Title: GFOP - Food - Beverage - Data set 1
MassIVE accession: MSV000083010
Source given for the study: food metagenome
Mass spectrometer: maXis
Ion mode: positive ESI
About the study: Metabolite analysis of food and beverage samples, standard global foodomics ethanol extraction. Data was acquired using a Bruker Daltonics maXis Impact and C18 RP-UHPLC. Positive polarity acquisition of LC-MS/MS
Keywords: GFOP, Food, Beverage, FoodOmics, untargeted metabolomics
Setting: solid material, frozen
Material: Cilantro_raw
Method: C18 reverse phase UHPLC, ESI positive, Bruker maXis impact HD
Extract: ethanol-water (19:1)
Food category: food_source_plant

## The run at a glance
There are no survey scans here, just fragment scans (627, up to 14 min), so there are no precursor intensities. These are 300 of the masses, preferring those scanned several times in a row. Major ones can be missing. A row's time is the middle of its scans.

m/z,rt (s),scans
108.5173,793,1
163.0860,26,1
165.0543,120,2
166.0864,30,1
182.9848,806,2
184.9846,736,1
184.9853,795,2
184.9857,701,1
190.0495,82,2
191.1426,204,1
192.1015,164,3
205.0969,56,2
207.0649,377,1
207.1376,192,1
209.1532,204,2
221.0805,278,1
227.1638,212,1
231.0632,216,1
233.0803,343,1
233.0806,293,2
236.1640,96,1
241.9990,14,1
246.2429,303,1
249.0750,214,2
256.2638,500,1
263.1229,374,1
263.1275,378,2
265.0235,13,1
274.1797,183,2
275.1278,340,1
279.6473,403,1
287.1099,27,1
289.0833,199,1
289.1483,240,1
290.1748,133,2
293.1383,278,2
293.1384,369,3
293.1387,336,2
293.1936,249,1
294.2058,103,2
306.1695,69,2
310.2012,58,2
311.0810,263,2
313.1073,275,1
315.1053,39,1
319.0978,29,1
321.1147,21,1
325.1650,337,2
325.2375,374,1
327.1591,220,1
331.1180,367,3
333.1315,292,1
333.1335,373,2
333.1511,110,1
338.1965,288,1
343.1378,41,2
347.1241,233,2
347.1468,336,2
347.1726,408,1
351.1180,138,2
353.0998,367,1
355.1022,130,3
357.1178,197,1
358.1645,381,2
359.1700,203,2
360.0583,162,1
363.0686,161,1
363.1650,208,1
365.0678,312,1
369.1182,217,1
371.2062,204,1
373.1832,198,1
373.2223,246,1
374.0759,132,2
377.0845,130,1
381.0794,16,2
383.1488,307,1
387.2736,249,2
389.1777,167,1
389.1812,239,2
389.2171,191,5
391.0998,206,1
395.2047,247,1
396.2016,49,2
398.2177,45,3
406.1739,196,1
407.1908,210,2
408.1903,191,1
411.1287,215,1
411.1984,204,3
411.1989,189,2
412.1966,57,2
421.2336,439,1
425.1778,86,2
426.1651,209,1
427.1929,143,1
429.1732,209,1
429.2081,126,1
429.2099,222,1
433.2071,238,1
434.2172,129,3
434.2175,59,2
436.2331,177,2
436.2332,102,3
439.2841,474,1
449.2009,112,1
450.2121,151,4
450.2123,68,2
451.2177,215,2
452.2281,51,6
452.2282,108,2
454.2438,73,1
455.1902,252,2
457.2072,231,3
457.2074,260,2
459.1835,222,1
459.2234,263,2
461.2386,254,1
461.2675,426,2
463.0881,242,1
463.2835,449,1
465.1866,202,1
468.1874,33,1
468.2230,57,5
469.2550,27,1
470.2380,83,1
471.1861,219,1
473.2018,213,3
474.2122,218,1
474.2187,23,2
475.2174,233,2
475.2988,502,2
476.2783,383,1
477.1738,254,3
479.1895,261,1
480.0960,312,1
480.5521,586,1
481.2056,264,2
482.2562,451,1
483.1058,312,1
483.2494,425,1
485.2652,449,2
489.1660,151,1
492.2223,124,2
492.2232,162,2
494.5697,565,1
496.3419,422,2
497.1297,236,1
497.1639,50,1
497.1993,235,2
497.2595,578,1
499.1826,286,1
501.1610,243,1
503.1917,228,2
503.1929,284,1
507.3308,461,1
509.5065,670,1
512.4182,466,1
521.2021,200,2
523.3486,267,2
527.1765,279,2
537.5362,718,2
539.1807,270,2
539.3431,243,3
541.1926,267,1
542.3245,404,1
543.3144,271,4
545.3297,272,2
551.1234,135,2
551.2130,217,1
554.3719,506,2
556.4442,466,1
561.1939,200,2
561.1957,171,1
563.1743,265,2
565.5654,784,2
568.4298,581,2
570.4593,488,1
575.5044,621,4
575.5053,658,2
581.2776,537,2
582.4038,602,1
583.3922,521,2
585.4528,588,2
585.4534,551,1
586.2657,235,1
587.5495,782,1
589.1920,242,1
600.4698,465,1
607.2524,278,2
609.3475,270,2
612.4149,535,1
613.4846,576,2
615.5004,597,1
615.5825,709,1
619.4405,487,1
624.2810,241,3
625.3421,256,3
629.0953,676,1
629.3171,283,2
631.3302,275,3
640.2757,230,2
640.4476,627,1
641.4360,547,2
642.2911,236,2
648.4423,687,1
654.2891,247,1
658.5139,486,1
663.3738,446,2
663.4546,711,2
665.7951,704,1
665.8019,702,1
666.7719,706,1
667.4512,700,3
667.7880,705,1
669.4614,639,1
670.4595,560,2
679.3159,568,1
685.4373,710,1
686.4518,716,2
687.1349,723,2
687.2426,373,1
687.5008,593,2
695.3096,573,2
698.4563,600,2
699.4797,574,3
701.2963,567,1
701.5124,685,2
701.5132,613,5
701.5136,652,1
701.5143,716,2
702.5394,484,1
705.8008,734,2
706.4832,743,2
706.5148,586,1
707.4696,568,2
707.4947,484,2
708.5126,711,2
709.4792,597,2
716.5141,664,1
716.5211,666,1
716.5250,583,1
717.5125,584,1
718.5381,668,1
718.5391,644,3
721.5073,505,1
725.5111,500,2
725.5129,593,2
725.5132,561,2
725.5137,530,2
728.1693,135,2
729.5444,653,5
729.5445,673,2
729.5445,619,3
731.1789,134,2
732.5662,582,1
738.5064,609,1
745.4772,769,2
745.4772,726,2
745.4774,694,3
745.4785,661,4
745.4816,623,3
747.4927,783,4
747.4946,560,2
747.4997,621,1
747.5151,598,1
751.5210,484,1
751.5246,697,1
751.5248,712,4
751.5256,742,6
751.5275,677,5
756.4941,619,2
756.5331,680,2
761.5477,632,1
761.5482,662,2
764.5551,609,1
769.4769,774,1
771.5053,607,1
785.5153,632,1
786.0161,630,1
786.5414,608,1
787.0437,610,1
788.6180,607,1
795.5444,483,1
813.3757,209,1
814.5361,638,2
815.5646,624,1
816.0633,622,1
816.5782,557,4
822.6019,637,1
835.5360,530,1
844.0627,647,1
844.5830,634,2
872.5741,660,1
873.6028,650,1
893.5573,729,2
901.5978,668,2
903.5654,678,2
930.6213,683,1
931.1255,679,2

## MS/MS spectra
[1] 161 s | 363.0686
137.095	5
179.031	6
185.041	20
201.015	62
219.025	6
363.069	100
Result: [M+Na]+ of C15H16O9; a weak lead is Daphnin, O=c1ccc2ccc(OC3OC(CO)C(O)C(O)C3O)c(O)c2o1 or something close to it.
Chance of each structure for C15H16O9 [M+Na]+: 0.47 Daphnin, O=c1ccc2ccc(OC3OC(CO)C(O)C(O)C3O)c(O)c2o1; 0.09 Daphnetin-8-glucoside, O=c1ccc2ccc(O)c(OC3OC(CO)C(O)C(O)C3O)c2o1; 0.07 Esculin, O=c1ccc2cc(OC3OC(CO)C(O)C(O)C3O)c(O)cc2o1; 0.06 O=c1ccc2c(OC3OC(CO)C(O)C(O)C3O)ccc(O)c2o1; 0.05 Cichoriin, O=c1ccc2cc(O)c(OC3OC(CO)C(O)C(O)C3O)cc2o1; 0.26 something else
Peak formulas, by exact mass: 363.069: C15H16NaO9+ (precursor); 219.025: C9H8NaO5+; 201.015: C9H6NaO4+; 185.041: C6H10NaO5+; 179.031: C7H8NaO4+; 137.095: C9H13O+

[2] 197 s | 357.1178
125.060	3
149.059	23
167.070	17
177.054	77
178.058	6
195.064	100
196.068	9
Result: C16H20O9, seen as [M+H]+. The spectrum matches Gentiopicroside, C=CC1C2=CCOC(=O)C2=COC1OC1OC(CO)C(O)C(O)C1O (MSI level 2). Isomers are not excluded.
Peak formulas, by exact mass: 195.064: C10H11O4+; 177.054: C10H9O3+; 149.059: C9H9O2+

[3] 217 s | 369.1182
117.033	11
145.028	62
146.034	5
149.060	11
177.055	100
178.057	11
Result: [M+H]+ of C17H20O9: 3-O-Feruloylquinic acid, COc1cc(C=CC(=O)OC2CC(O)(C(=O)O)CC(O)C2O)ccc1O, or an isomer much like it.
Chance of each structure for C17H20O9 [M+H]+: 0.37 3-O-Feruloylquinic acid, COc1cc(C=CC(=O)OC2CC(O)(C(=O)O)CC(O)C2O)ccc1O; 0.08 COc1ccc(C=CC(=O)OC2CC(O)(C(=O)O)CC(O)C2O)cc1O; 0.04 4-Feruloylquinic acid, COc1cc(C=CC(=O)OC2C(O)CC(O)(C(=O)O)CC2O)ccc1O; 0.51 something else
Peak formulas, by exact mass: 177.055: C10H9O3+; 149.060: C9H9O2+; 145.028: C9H5O2+; 117.033: C8H5O+

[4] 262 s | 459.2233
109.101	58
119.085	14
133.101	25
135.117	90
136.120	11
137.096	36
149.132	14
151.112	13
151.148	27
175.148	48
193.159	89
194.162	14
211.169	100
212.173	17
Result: [M+H]+ of C22H34O10; a weak lead is CC1=CC(=O)CC(C)(C)C1CCC(C)OC1OC(COC(=O)CC(=O)O)C(O)C(O)C1O or something close to it.
Peak formulas, by exact mass: 211.169: C13H23O2+; 193.159: C13H21O+; 175.148: C13H19+; 151.148: C11H19+; 151.112: C10H15O+; 149.132: C11H17+; 137.096: C9H13O+; 135.117: C10H15+; 133.101: C10H13+; 119.085: C9H11+; 109.101: C8H13+

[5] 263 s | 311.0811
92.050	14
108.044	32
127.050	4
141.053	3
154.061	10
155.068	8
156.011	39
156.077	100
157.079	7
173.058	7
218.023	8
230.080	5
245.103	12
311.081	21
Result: [M+H]+ of C12H14N4O4S, probably Sulfadimethoxine, COc1cc(NS(=O)(=O)c2ccc(N)cc2)nc(OC)n1.
Chance of each structure for C12H14N4O4S [M+H]+: 0.79 Sulfadimethoxine, COc1cc(NS(=O)(=O)c2ccc(N)cc2)nc(OC)n1; 0.09 sulphamoprine, COc1cc(OC)nc(NS(=O)(=O)c2ccc(N)cc2)n1; 0.05 Sulfadoxine, COc1ncnc(NS(=O)(=O)c2ccc(N)cc2)c1OC; 0.07 something else
Peak formulas, by exact mass: 311.081: C12H15N4O4S+ (precursor); 245.103: C12H13N4O2+ (loss of H2O2S); 218.023: C6H8N3O4S+ (loss of C6H7N); 156.077: C6H10N3O2+; 156.011: C6H6NO2S+; 154.061: C6H8N3O2+; 108.044: C6H6NO+; 92.050: C6H6N+

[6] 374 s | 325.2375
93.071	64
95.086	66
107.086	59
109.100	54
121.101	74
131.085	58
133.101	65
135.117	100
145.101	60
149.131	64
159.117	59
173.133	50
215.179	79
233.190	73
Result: Likely the lipid MG 16:3 (C19H32O4, [M+H]+).
Peak formulas, by exact mass: 233.190: C16H25O+ (loss of C3H8O3); 215.179: C16H23+; 173.133: C13H17+; 159.117: C12H15+; 149.131: C11H17+; 145.101: C11H13+; 135.117: C10H15+; 133.101: C10H13+; 131.085: C10H11+; 121.101: C9H13+; 109.100: C8H13+; 107.086: C8H11+; 95.086: C7H11+; 93.071: C7H9+

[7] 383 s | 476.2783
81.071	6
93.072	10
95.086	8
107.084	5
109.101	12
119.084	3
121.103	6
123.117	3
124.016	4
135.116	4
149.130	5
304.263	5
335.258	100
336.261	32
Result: LPE 18:3, C23H42NO7P, [M+H]+; lysophosphatidylethanolamine by its class-specific fragments. Double-bond position and branching are not determined.
Peak formulas, by exact mass: 335.258: C21H35O3+; 304.263: C20H34NO+; 109.101: C8H13+; 107.084: C8H11+; 95.086: C7H11+; 81.071: C6H9+

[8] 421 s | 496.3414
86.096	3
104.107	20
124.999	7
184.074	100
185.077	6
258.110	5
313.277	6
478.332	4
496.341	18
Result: lysophosphatidylcholine; LPC 16:0; C24H50NO7P; [M+H]+.
Peak formulas, by exact mass: 496.341: C24H51NO7P+ (precursor); 478.332: C24H49NO6P+ (loss of H2O); 184.074: C5H15NO4P+; 124.999: C2H6O4P+; 104.107: C5H14NO+

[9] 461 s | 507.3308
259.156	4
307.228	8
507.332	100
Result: [M+Na]+ of C27H48O7; a weak lead is CCCCCCCCCc1ccc(OCCOCCOCCOCCOCCOCCO)cc1 or something close to it. This ion alone may not settle the call.
Peak formulas, by exact mass: 507.332: C27H48NaO7+ (precursor); 307.228: C19H31O3+

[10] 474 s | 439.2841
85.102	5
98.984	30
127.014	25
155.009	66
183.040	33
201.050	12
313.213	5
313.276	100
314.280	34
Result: [M+H]+ of C21H43O7P; a weak lead is CCCCCCCCCCCCCCCC(=O)OCC(O)COP(=O)(O)OCC or something close to it.
Peak formulas, by exact mass: 313.276: C19H37O3+; 313.213: C14H34O5P+; 201.050: C5H14O6P+; 155.009: C3H8O5P+; 127.014: C2H8O4P+; 98.984: H4O4P+; 85.102: C6H13+

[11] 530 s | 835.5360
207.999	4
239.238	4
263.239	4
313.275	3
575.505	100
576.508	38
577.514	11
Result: Tentatively the lipid PI 34:2 (C43H79O13P, [M+H]+).
Peak formulas, by exact mass: 575.505: C37H67O4+

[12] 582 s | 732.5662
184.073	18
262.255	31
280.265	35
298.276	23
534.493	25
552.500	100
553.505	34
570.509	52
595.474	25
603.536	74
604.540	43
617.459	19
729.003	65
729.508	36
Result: Tentatively the lipid HexCer 34:1;O4 (C40H77NO10, [M+H]+).
Peak formulas, by exact mass: 617.459: C34H65O9+; 603.536: C39H71O4+; 595.474: C32H67O9+; 570.509: C34H68NO5+; 552.500: C34H66NO4+; 280.265: C18H34NO+

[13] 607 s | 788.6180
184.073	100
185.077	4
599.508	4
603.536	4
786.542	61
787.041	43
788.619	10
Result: Fragments are those of a phosphatidylcholine. Mass fits PC 36:1, C44H86NO8P, as [M+H]+. Sum composition; the individual chains are not resolved.
Peak formulas, by exact mass: 788.619: C44H87NO8P+ (precursor); 184.073: C5H15NO4P+

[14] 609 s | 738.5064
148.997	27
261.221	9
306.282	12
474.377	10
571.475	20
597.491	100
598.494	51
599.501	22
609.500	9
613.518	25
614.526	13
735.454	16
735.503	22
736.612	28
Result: PE 36:5, C41H72NO8P, [M+H]+; phosphatidylethanolamine by its class-specific fragments. Only the total of carbons and double bonds is known.
Peak formulas, by exact mass: 613.518: C40H69O4+; 609.500: C37H70O4P+; 599.501: C39H67O4+; 598.494: C35H69NO4P+; 597.491: C39H65O4+; 261.221: C18H29O+

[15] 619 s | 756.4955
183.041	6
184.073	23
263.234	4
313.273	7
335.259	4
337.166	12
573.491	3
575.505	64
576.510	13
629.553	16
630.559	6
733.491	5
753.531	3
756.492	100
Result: Likely the lipid PC 36:8 (C44H72NO8P, [M+H-H2O]+). This scan alone may not settle the call.
Peak formulas, by exact mass: 756.492: C44H71NO7P+ (precursor); 575.505: C37H67O4+; 335.259: C21H35O3+; 313.273: C19H37O3+; 263.234: C18H31O+; 184.073: C5H15NO4P+; 183.041: C5H12O5P+

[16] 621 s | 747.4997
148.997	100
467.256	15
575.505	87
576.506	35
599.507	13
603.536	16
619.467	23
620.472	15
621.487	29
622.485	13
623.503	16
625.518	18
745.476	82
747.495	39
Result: [M+Na]+ of C41H73O8P; a weak lead is CCCCCC=CCC=CCCCCCCCC(=O)OCC(COP(=O)(O)OCC)OC(=O)CCCCCCCC=CCC=CCCCCC or something close to it.
Chance of each structure for C41H73O8P [M+Na]+: 0.43 CCCCCC=CCC=CCCCCCCCC(=O)OCC(COP(=O)(O)OCC)OC(=O)CCCCCCCC=CCC=CCCCCC; 0.57 something else
Peak formulas, by exact mass: 747.495: C41H73NaO8P+ (precursor); 625.518: C39H70NaO4+; 623.503: C39H68NaO4+; 599.507: C39H67O4+; 575.505: C37H67O4+; 148.997: C2H7NaO4P+

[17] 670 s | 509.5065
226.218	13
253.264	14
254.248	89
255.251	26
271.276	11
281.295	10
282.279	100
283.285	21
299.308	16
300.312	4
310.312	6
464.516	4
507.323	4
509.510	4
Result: [M+H]+ of C32H64N2O2; a weak lead is N-[2-(tetradecanoylamino)ethyl]hexadecanamide, CCCCCCCCCCCCCCCC(=O)NCCNC(=O)CCCCCCCCCCCCC or something close to it.
Peak formulas, by exact mass: 310.312: C20H40NO+; 299.308: C18H39N2O+; 282.279: C18H36NO+; 281.295: C18H37N2+; 271.276: C16H35N2O+; 254.248: C16H32NO+; 253.264: C16H33N2+; 226.218: C14H28NO+

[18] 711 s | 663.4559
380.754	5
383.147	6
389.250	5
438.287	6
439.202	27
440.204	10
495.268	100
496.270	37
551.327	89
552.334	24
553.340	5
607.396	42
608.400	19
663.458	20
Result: [M+H]+ of Tris(2,4-di-tert-butylphenyl)phosphate (C42H63O4P); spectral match. CC(C)(C)c1ccc(OP(=O)(Oc2ccc(C(C)(C)C)cc2C(C)(C)C)Oc2ccc(C(C)(C)C)cc2C(C)(C)C)c(C(C)(C)C)c1.
Peak formulas, by exact mass: 663.458: C42H64O4P+ (precursor); 551.327: C34H48O4P+; 495.268: C30H40O4P+; 439.202: C26H32O4P+

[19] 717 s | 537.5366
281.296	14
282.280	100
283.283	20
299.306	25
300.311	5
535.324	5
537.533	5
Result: [M+H]+ of C34H68N2O2; a weak lead is N-[2-(hexadecanoylamino)ethyl]hexadecanamide, CCCCCCCCCCCCCCCC(=O)NCCNC(=O)CCCCCCCCCCCCCCC or something close to it. Likely class: Fatty Acyls.
Peak formulas, by exact mass: 537.533: C34H69N2O2+ (precursor); 299.306: C18H39N2O+; 282.280: C18H36NO+; 281.296: C18H37N2+

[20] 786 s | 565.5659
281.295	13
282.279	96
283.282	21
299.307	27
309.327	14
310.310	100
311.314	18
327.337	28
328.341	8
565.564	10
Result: [M+H]+ of C36H72N2O2; a weak lead is N-[2-(hexadecanoylamino)ethyl]octadecanamide, CCCCCCCCCCCCCCCCCC(=O)NCCNC(=O)CCCCCCCCCCCCCCC or something close to it.
Peak formulas, by exact mass: 565.564: C36H73N2O2+ (precursor); 327.337: C20H43N2O+; 310.310: C20H40NO+; 309.327: C20H41N2+; 299.307: C18H39N2O+; 282.279: C18H36NO+; 281.295: C18H37N2+

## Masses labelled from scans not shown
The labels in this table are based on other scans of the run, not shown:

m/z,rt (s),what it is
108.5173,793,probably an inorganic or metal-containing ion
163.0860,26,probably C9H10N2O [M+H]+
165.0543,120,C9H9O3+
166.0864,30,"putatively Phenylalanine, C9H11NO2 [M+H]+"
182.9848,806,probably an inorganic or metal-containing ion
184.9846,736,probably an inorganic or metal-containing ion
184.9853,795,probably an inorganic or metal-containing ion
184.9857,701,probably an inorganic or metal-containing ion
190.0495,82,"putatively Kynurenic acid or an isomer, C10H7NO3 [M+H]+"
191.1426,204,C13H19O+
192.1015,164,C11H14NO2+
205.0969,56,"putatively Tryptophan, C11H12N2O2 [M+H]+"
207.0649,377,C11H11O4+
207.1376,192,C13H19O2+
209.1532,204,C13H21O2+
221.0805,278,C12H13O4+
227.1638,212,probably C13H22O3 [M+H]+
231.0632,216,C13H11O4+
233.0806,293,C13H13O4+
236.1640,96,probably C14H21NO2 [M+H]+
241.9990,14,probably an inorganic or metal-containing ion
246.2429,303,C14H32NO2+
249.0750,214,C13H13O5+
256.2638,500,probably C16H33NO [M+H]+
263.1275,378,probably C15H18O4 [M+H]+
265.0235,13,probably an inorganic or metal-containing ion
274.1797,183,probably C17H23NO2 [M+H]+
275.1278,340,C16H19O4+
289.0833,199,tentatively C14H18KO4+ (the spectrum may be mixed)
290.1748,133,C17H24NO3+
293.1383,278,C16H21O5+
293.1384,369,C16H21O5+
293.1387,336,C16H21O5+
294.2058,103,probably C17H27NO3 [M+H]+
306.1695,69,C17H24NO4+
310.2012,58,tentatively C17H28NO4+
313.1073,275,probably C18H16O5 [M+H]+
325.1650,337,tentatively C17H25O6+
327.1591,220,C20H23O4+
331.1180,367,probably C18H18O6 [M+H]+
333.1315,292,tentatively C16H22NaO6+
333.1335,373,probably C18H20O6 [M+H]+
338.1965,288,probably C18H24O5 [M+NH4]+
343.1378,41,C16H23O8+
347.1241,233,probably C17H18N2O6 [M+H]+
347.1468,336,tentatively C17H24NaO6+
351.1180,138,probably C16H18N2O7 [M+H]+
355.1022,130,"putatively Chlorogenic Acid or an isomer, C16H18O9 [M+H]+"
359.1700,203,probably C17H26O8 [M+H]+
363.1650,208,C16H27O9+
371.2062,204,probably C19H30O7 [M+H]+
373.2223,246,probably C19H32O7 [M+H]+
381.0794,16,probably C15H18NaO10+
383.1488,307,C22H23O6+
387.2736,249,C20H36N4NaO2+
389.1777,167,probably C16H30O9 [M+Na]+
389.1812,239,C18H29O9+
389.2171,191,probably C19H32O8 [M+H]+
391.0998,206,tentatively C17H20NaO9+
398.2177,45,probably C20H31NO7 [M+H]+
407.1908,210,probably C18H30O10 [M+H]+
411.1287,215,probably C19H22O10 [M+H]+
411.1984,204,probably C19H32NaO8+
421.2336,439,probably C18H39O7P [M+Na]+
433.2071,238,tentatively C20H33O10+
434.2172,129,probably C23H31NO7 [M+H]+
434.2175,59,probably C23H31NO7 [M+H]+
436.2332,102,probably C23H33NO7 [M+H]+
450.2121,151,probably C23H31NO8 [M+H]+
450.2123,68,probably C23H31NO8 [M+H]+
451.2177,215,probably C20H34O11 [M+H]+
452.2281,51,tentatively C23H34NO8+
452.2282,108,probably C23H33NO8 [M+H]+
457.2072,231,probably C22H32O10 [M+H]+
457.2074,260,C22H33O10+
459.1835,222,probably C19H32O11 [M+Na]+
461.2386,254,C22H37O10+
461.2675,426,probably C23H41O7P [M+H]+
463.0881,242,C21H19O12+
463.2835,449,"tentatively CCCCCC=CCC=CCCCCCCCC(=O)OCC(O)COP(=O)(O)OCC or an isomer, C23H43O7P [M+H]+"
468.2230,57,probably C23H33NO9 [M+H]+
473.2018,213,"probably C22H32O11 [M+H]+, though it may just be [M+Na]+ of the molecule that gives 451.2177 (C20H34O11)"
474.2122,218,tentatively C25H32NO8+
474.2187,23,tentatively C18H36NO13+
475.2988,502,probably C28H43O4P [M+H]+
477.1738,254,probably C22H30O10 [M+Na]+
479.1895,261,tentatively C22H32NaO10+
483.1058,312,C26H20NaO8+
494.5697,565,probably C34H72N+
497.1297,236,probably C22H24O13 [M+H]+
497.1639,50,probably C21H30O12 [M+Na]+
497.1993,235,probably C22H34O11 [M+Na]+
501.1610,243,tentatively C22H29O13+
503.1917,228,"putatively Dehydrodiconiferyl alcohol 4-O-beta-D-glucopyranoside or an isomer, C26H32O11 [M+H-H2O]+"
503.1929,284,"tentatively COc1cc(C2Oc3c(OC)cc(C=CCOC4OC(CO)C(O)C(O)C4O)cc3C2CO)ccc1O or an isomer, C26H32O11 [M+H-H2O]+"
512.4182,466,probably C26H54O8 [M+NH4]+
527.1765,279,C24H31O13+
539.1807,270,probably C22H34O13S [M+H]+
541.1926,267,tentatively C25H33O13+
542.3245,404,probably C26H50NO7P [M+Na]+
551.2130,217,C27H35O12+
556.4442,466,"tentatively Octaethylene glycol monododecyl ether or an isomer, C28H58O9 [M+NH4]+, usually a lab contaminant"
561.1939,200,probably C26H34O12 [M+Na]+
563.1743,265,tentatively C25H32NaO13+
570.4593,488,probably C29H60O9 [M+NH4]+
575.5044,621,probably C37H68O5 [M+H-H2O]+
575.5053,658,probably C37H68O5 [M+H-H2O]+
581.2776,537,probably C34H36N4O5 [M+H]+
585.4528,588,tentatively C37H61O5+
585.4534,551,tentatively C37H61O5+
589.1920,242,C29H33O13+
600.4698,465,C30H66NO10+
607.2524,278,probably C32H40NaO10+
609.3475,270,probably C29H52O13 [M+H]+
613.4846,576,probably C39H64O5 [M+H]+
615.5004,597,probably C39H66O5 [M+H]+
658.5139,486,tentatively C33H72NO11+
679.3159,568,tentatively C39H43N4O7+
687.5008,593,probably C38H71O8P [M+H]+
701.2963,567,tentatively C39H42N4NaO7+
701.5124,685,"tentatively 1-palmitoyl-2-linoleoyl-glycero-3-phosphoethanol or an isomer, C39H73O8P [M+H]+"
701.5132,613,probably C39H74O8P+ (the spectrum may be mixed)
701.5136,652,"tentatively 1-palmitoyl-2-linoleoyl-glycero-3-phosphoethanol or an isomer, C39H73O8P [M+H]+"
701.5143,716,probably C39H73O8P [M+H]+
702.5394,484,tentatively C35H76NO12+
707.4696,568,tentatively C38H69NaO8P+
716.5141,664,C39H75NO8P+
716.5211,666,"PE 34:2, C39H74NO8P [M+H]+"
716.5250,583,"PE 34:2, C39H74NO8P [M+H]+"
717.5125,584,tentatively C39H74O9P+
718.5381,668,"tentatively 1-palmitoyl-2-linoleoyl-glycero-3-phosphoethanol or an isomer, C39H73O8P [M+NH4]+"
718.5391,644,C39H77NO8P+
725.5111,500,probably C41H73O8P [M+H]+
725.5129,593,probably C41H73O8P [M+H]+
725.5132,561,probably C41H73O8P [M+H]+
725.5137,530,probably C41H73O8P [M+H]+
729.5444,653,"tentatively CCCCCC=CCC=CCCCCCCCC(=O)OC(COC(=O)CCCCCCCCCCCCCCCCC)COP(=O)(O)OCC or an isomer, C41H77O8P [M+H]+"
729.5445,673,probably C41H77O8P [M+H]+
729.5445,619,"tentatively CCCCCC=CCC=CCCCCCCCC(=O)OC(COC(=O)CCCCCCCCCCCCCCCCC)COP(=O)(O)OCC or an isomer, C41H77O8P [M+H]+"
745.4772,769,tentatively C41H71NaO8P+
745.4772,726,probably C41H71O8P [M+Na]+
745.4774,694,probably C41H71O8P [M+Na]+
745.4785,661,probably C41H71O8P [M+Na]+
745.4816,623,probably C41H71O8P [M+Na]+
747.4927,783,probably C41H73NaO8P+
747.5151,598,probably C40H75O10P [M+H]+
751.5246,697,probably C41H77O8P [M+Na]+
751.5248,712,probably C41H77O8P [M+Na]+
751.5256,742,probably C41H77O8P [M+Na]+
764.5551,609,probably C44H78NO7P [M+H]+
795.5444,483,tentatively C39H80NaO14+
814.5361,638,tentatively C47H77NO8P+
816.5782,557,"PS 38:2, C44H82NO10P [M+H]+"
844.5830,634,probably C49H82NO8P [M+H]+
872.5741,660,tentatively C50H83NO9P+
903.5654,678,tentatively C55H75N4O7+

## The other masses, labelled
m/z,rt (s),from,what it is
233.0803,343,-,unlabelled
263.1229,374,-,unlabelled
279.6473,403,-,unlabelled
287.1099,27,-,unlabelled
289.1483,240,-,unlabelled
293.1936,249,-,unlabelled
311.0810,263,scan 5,"likely Sulfadimethoxine, C12H14N4O4S [M+H]+, often an added standard"
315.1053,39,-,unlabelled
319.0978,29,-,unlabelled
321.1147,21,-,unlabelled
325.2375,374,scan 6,"likely MG 16:3, C19H32O4 [M+H]+"
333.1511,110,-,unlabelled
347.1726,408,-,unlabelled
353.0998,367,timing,probably [M+Na]+ of the molecule that gives 331.1180 (C18H18O6)
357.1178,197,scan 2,"putatively Gentiopicroside or an isomer, C16H20O9 [M+H]+"
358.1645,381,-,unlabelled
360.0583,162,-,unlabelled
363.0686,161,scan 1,"tentatively Daphnin or an isomer, C15H16O9 [M+Na]+"
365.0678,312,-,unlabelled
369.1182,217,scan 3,"3-O-Feruloylquinic acid or an isomer, C17H20O9 [M+H]+"
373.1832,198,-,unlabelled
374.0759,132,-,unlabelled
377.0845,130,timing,probably [M+Na]+ of the molecule that gives 355.1022 (putatively Chlorogenic Acid or an isomer)
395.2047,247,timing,probably [M+Na]+ of the molecule that gives 373.2223 (C19H32O7)
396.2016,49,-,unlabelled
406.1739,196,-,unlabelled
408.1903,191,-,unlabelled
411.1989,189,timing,probably [M+Na]+ of the molecule that gives 389.2171 (C19H32O8)
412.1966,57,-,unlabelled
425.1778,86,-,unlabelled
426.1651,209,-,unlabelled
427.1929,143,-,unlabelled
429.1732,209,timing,probably [M+Na]+ of the molecule that gives 407.1908 (C18H30O10)
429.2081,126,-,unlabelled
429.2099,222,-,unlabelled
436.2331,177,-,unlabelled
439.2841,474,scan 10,"tentatively CCCCCCCCCCCCCCCC(=O)OCC(O)COP(=O)(O)OCC or an isomer, C21H43O7P [M+H]+"
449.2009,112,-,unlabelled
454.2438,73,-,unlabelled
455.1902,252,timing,probably [M+H]+ of the molecule that gives 477.1738 (C22H30O10)
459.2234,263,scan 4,"tentatively CC1=CC(=O)CC(C)(C)C1CCC(C)OC1OC(COC(=O)CC(=O)O)C(O)C(O)C1O or an isomer, C22H34O10 [M+H]+"
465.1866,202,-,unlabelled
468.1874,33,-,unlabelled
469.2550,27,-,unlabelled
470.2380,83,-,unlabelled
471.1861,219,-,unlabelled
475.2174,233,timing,probably [M+H]+ of the molecule that gives 497.1993 (C22H34O11)
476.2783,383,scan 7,"LPE 18:3, C23H42NO7P [M+H]+"
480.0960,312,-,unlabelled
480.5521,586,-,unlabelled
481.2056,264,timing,probably [M+Na]+ of the molecule that gives 459.2234 (C22H34O10)
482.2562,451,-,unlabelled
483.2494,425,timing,probably [M+Na]+ of the molecule that gives 461.2675 (C23H41O7P)
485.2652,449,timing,probably [M+Na]+ of the molecule that gives 463.2835 (tentatively CCCCCC=CCC=CCCCCCCCC(=O)OCC(O)COP(=O)(O)OCC or an isomer)
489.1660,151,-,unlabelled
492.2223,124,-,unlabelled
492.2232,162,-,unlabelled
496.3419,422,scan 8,"LPC 16:0, C24H50NO7P [M+H]+"
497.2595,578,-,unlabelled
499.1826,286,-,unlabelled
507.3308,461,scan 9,"tentatively CCCCCCCCCc1ccc(OCCOCCOCCOCCOCCOCCO)cc1 or an isomer, C27H48O7 [M+Na]+, usually a lab contaminant"
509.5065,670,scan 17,"tentatively N-[2-(tetradecanoylamino)ethyl]hexadecanamide or an isomer, C32H64N2O2 [M+H]+, usually a lab contaminant"
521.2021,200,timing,probably [M+H-H2O]+ of the molecule that gives 561.1939 (C26H34O12)
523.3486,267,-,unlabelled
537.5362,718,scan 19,"tentatively N-[2-(hexadecanoylamino)ethyl]hexadecanamide or an isomer, C34H68N2O2 [M+H]+, usually a lab contaminant"
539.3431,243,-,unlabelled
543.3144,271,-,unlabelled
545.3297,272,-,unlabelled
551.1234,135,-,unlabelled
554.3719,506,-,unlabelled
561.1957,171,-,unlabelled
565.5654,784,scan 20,"tentatively N-[2-(hexadecanoylamino)ethyl]octadecanamide or an isomer, C36H72N2O2 [M+H]+, usually a lab contaminant"
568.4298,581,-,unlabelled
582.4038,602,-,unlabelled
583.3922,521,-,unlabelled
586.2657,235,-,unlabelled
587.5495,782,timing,"probably [M+Na]+ of the molecule that gives 565.5654 (tentatively N-[2-(hexadecanoylamino)ethyl]octadecanamide or an isomer), usually a lab contaminant"
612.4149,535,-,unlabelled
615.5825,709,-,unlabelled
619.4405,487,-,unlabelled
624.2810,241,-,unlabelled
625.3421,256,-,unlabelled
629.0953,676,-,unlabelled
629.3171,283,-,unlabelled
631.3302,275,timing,probably [M+Na]+ of the molecule that gives 609.3475 (C29H52O13)
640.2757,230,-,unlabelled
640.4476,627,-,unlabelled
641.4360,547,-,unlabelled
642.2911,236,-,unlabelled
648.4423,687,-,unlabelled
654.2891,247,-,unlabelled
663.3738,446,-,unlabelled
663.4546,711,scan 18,"putatively Tris(2,4-di-tert-butylphenyl)phosphate, C42H63O4P [M+H]+, usually a lab contaminant"
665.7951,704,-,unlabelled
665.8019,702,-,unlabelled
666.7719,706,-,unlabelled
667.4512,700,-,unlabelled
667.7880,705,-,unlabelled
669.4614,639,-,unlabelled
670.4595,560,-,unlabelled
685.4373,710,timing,"probably [M+Na]+ of the molecule that gives 663.4546 (putatively Tris(2,4-di-tert-butylphenyl)phosphate), usually a lab contaminant"
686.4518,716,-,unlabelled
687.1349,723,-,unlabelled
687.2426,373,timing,probably [2M+Na]+ of the molecule that gives 333.1335 (C18H20O6)
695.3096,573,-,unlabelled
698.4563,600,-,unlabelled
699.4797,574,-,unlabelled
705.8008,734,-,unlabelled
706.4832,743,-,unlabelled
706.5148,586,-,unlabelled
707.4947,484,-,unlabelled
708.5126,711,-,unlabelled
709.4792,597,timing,probably [M+Na]+ of the molecule that gives 687.5008 (C38H71O8P)
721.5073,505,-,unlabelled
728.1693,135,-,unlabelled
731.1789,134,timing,probably [2M+Na]+ of the molecule that gives 355.1022 (putatively Chlorogenic Acid or an isomer)
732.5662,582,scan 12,"tentatively HexCer 34:1;O4, C40H77NO10 [M+H]+"
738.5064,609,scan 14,"PE 36:5, C41H72NO8P [M+H]+"
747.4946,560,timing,probably [M+Na]+ of the molecule that gives 725.5132 (C41H73O8P)
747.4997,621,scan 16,"tentatively CCCCCC=CCC=CCCCCCCCC(=O)OCC(COP(=O)(O)OCC)OC(=O)CCCCCCCC=CCC=CCCCCC or an isomer, C41H73O8P [M+Na]+"
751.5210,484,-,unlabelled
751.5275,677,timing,probably [M+Na]+ of the molecule that gives 729.5445 (C41H77O8P)
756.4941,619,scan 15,"likely PC 36:8, C44H72NO8P [M+H-H2O]+"
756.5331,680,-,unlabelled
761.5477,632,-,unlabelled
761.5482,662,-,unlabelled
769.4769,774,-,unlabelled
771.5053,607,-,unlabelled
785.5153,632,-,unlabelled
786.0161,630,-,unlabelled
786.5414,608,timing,probably [M+Na]+ of the molecule that gives 764.5551 (C44H78NO7P)
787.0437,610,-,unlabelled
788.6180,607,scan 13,"PC 36:1, C44H86NO8P [M+H]+"
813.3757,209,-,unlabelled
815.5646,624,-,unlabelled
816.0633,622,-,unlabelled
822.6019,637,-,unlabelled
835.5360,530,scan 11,"tentatively PI 34:2, C43H79O13P [M+H]+"
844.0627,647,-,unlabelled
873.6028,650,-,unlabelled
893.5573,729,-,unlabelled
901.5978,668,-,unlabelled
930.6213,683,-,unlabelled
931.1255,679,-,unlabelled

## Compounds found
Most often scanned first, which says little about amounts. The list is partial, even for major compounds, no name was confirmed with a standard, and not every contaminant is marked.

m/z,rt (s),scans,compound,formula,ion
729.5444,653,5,tentatively CCCCCC=CCC=CCCCCCCCC(=O)OC(COC(=O)CCCCCCCCCCCCCCCCC)COP(=O)(O)OCC or an isomer,C41H77O8P,[M+H]+
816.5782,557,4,PS 38:2,C44H82NO10P,[M+H]+
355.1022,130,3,putatively Chlorogenic Acid or an isomer,C16H18O9,[M+H]+
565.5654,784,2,"tentatively N-[2-(hexadecanoylamino)ethyl]octadecanamide or an isomer, usually a lab contaminant",C36H72N2O2,[M+H]+
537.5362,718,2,"tentatively N-[2-(hexadecanoylamino)ethyl]hexadecanamide or an isomer, usually a lab contaminant",C34H68N2O2,[M+H]+
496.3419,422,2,LPC 16:0,C24H50NO7P,[M+H]+
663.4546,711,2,"putatively Tris(2,4-di-tert-butylphenyl)phosphate, usually a lab contaminant",C42H63O4P,[M+H]+
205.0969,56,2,putatively Tryptophan,C11H12N2O2,[M+H]+
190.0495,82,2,putatively Kynurenic acid or an isomer,C10H7NO3,[M+H]+
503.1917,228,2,putatively Dehydrodiconiferyl alcohol 4-O-beta-D-glucopyranoside or an isomer,C26H32O11,[M+H-H2O]+
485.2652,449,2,tentatively CCCCCC=CCC=CCCCCCCCC(=O)OCC(O)COP(=O)(O)OCC or an isomer,C23H43O7P,probably [M+Na]+
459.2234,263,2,tentatively CC1=CC(=O)CC(C)(C)C1CCC(C)OC1OC(COC(=O)CC(=O)O)C(O)C(O)C1O or an isomer,C22H34O10,[M+H]+
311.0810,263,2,"likely Sulfadimethoxine, often an added standard",C12H14N4O4S,[M+H]+
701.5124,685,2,tentatively 1-palmitoyl-2-linoleoyl-glycero-3-phosphoethanol or an isomer,C39H73O8P,[M+H]+
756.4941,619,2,likely PC 36:8,C44H72NO8P,[M+H-H2O]+
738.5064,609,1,PE 36:5,C41H72NO8P,[M+H]+
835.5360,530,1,tentatively PI 34:2,C43H79O13P,[M+H]+
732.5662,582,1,tentatively HexCer 34:1;O4,C40H77NO10,[M+H]+
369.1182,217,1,3-O-Feruloylquinic acid or an isomer,C17H20O9,[M+H]+
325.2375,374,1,likely MG 16:3,C19H32O4,[M+H]+
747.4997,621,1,tentatively CCCCCC=CCC=CCCCCCCCC(=O)OCC(COP(=O)(O)OCC)OC(=O)CCCCCCCC=CCC=CCCCCC or an isomer,C41H73O8P,[M+Na]+
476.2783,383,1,LPE 18:3,C23H42NO7P,[M+H]+
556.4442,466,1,"tentatively Octaethylene glycol monododecyl ether or an isomer, usually a lab contaminant",C28H58O9,[M+NH4]+
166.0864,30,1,putatively Phenylalanine,C9H11NO2,[M+H]+
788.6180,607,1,PC 36:1,C44H86NO8P,[M+H]+
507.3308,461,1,"tentatively CCCCCCCCCc1ccc(OCCOCCOCCOCCOCCOCCO)cc1 or an isomer, usually a lab contaminant",C27H48O7,[M+Na]+
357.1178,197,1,putatively Gentiopicroside or an isomer,C16H20O9,[M+H]+
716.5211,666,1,PE 34:2,C39H74NO8P,[M+H]+
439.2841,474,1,tentatively CCCCCCCCCCCCCCCC(=O)OCC(O)COP(=O)(O)OCC or an isomer,C21H43O7P,[M+H]+
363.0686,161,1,tentatively Daphnin or an isomer,C15H16O9,[M+Na]+
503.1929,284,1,tentatively COc1cc(C2Oc3c(OC)cc(C=CCOC4OC(CO)C(O)C(O)C4O)cc3C2CO)ccc1O or an isomer,C26H32O11,[M+H-H2O]+
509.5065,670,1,"tentatively N-[2-(tetradecanoylamino)ethyl]hexadecanamide or an isomer, usually a lab contaminant",C32H64N2O2,[M+H]+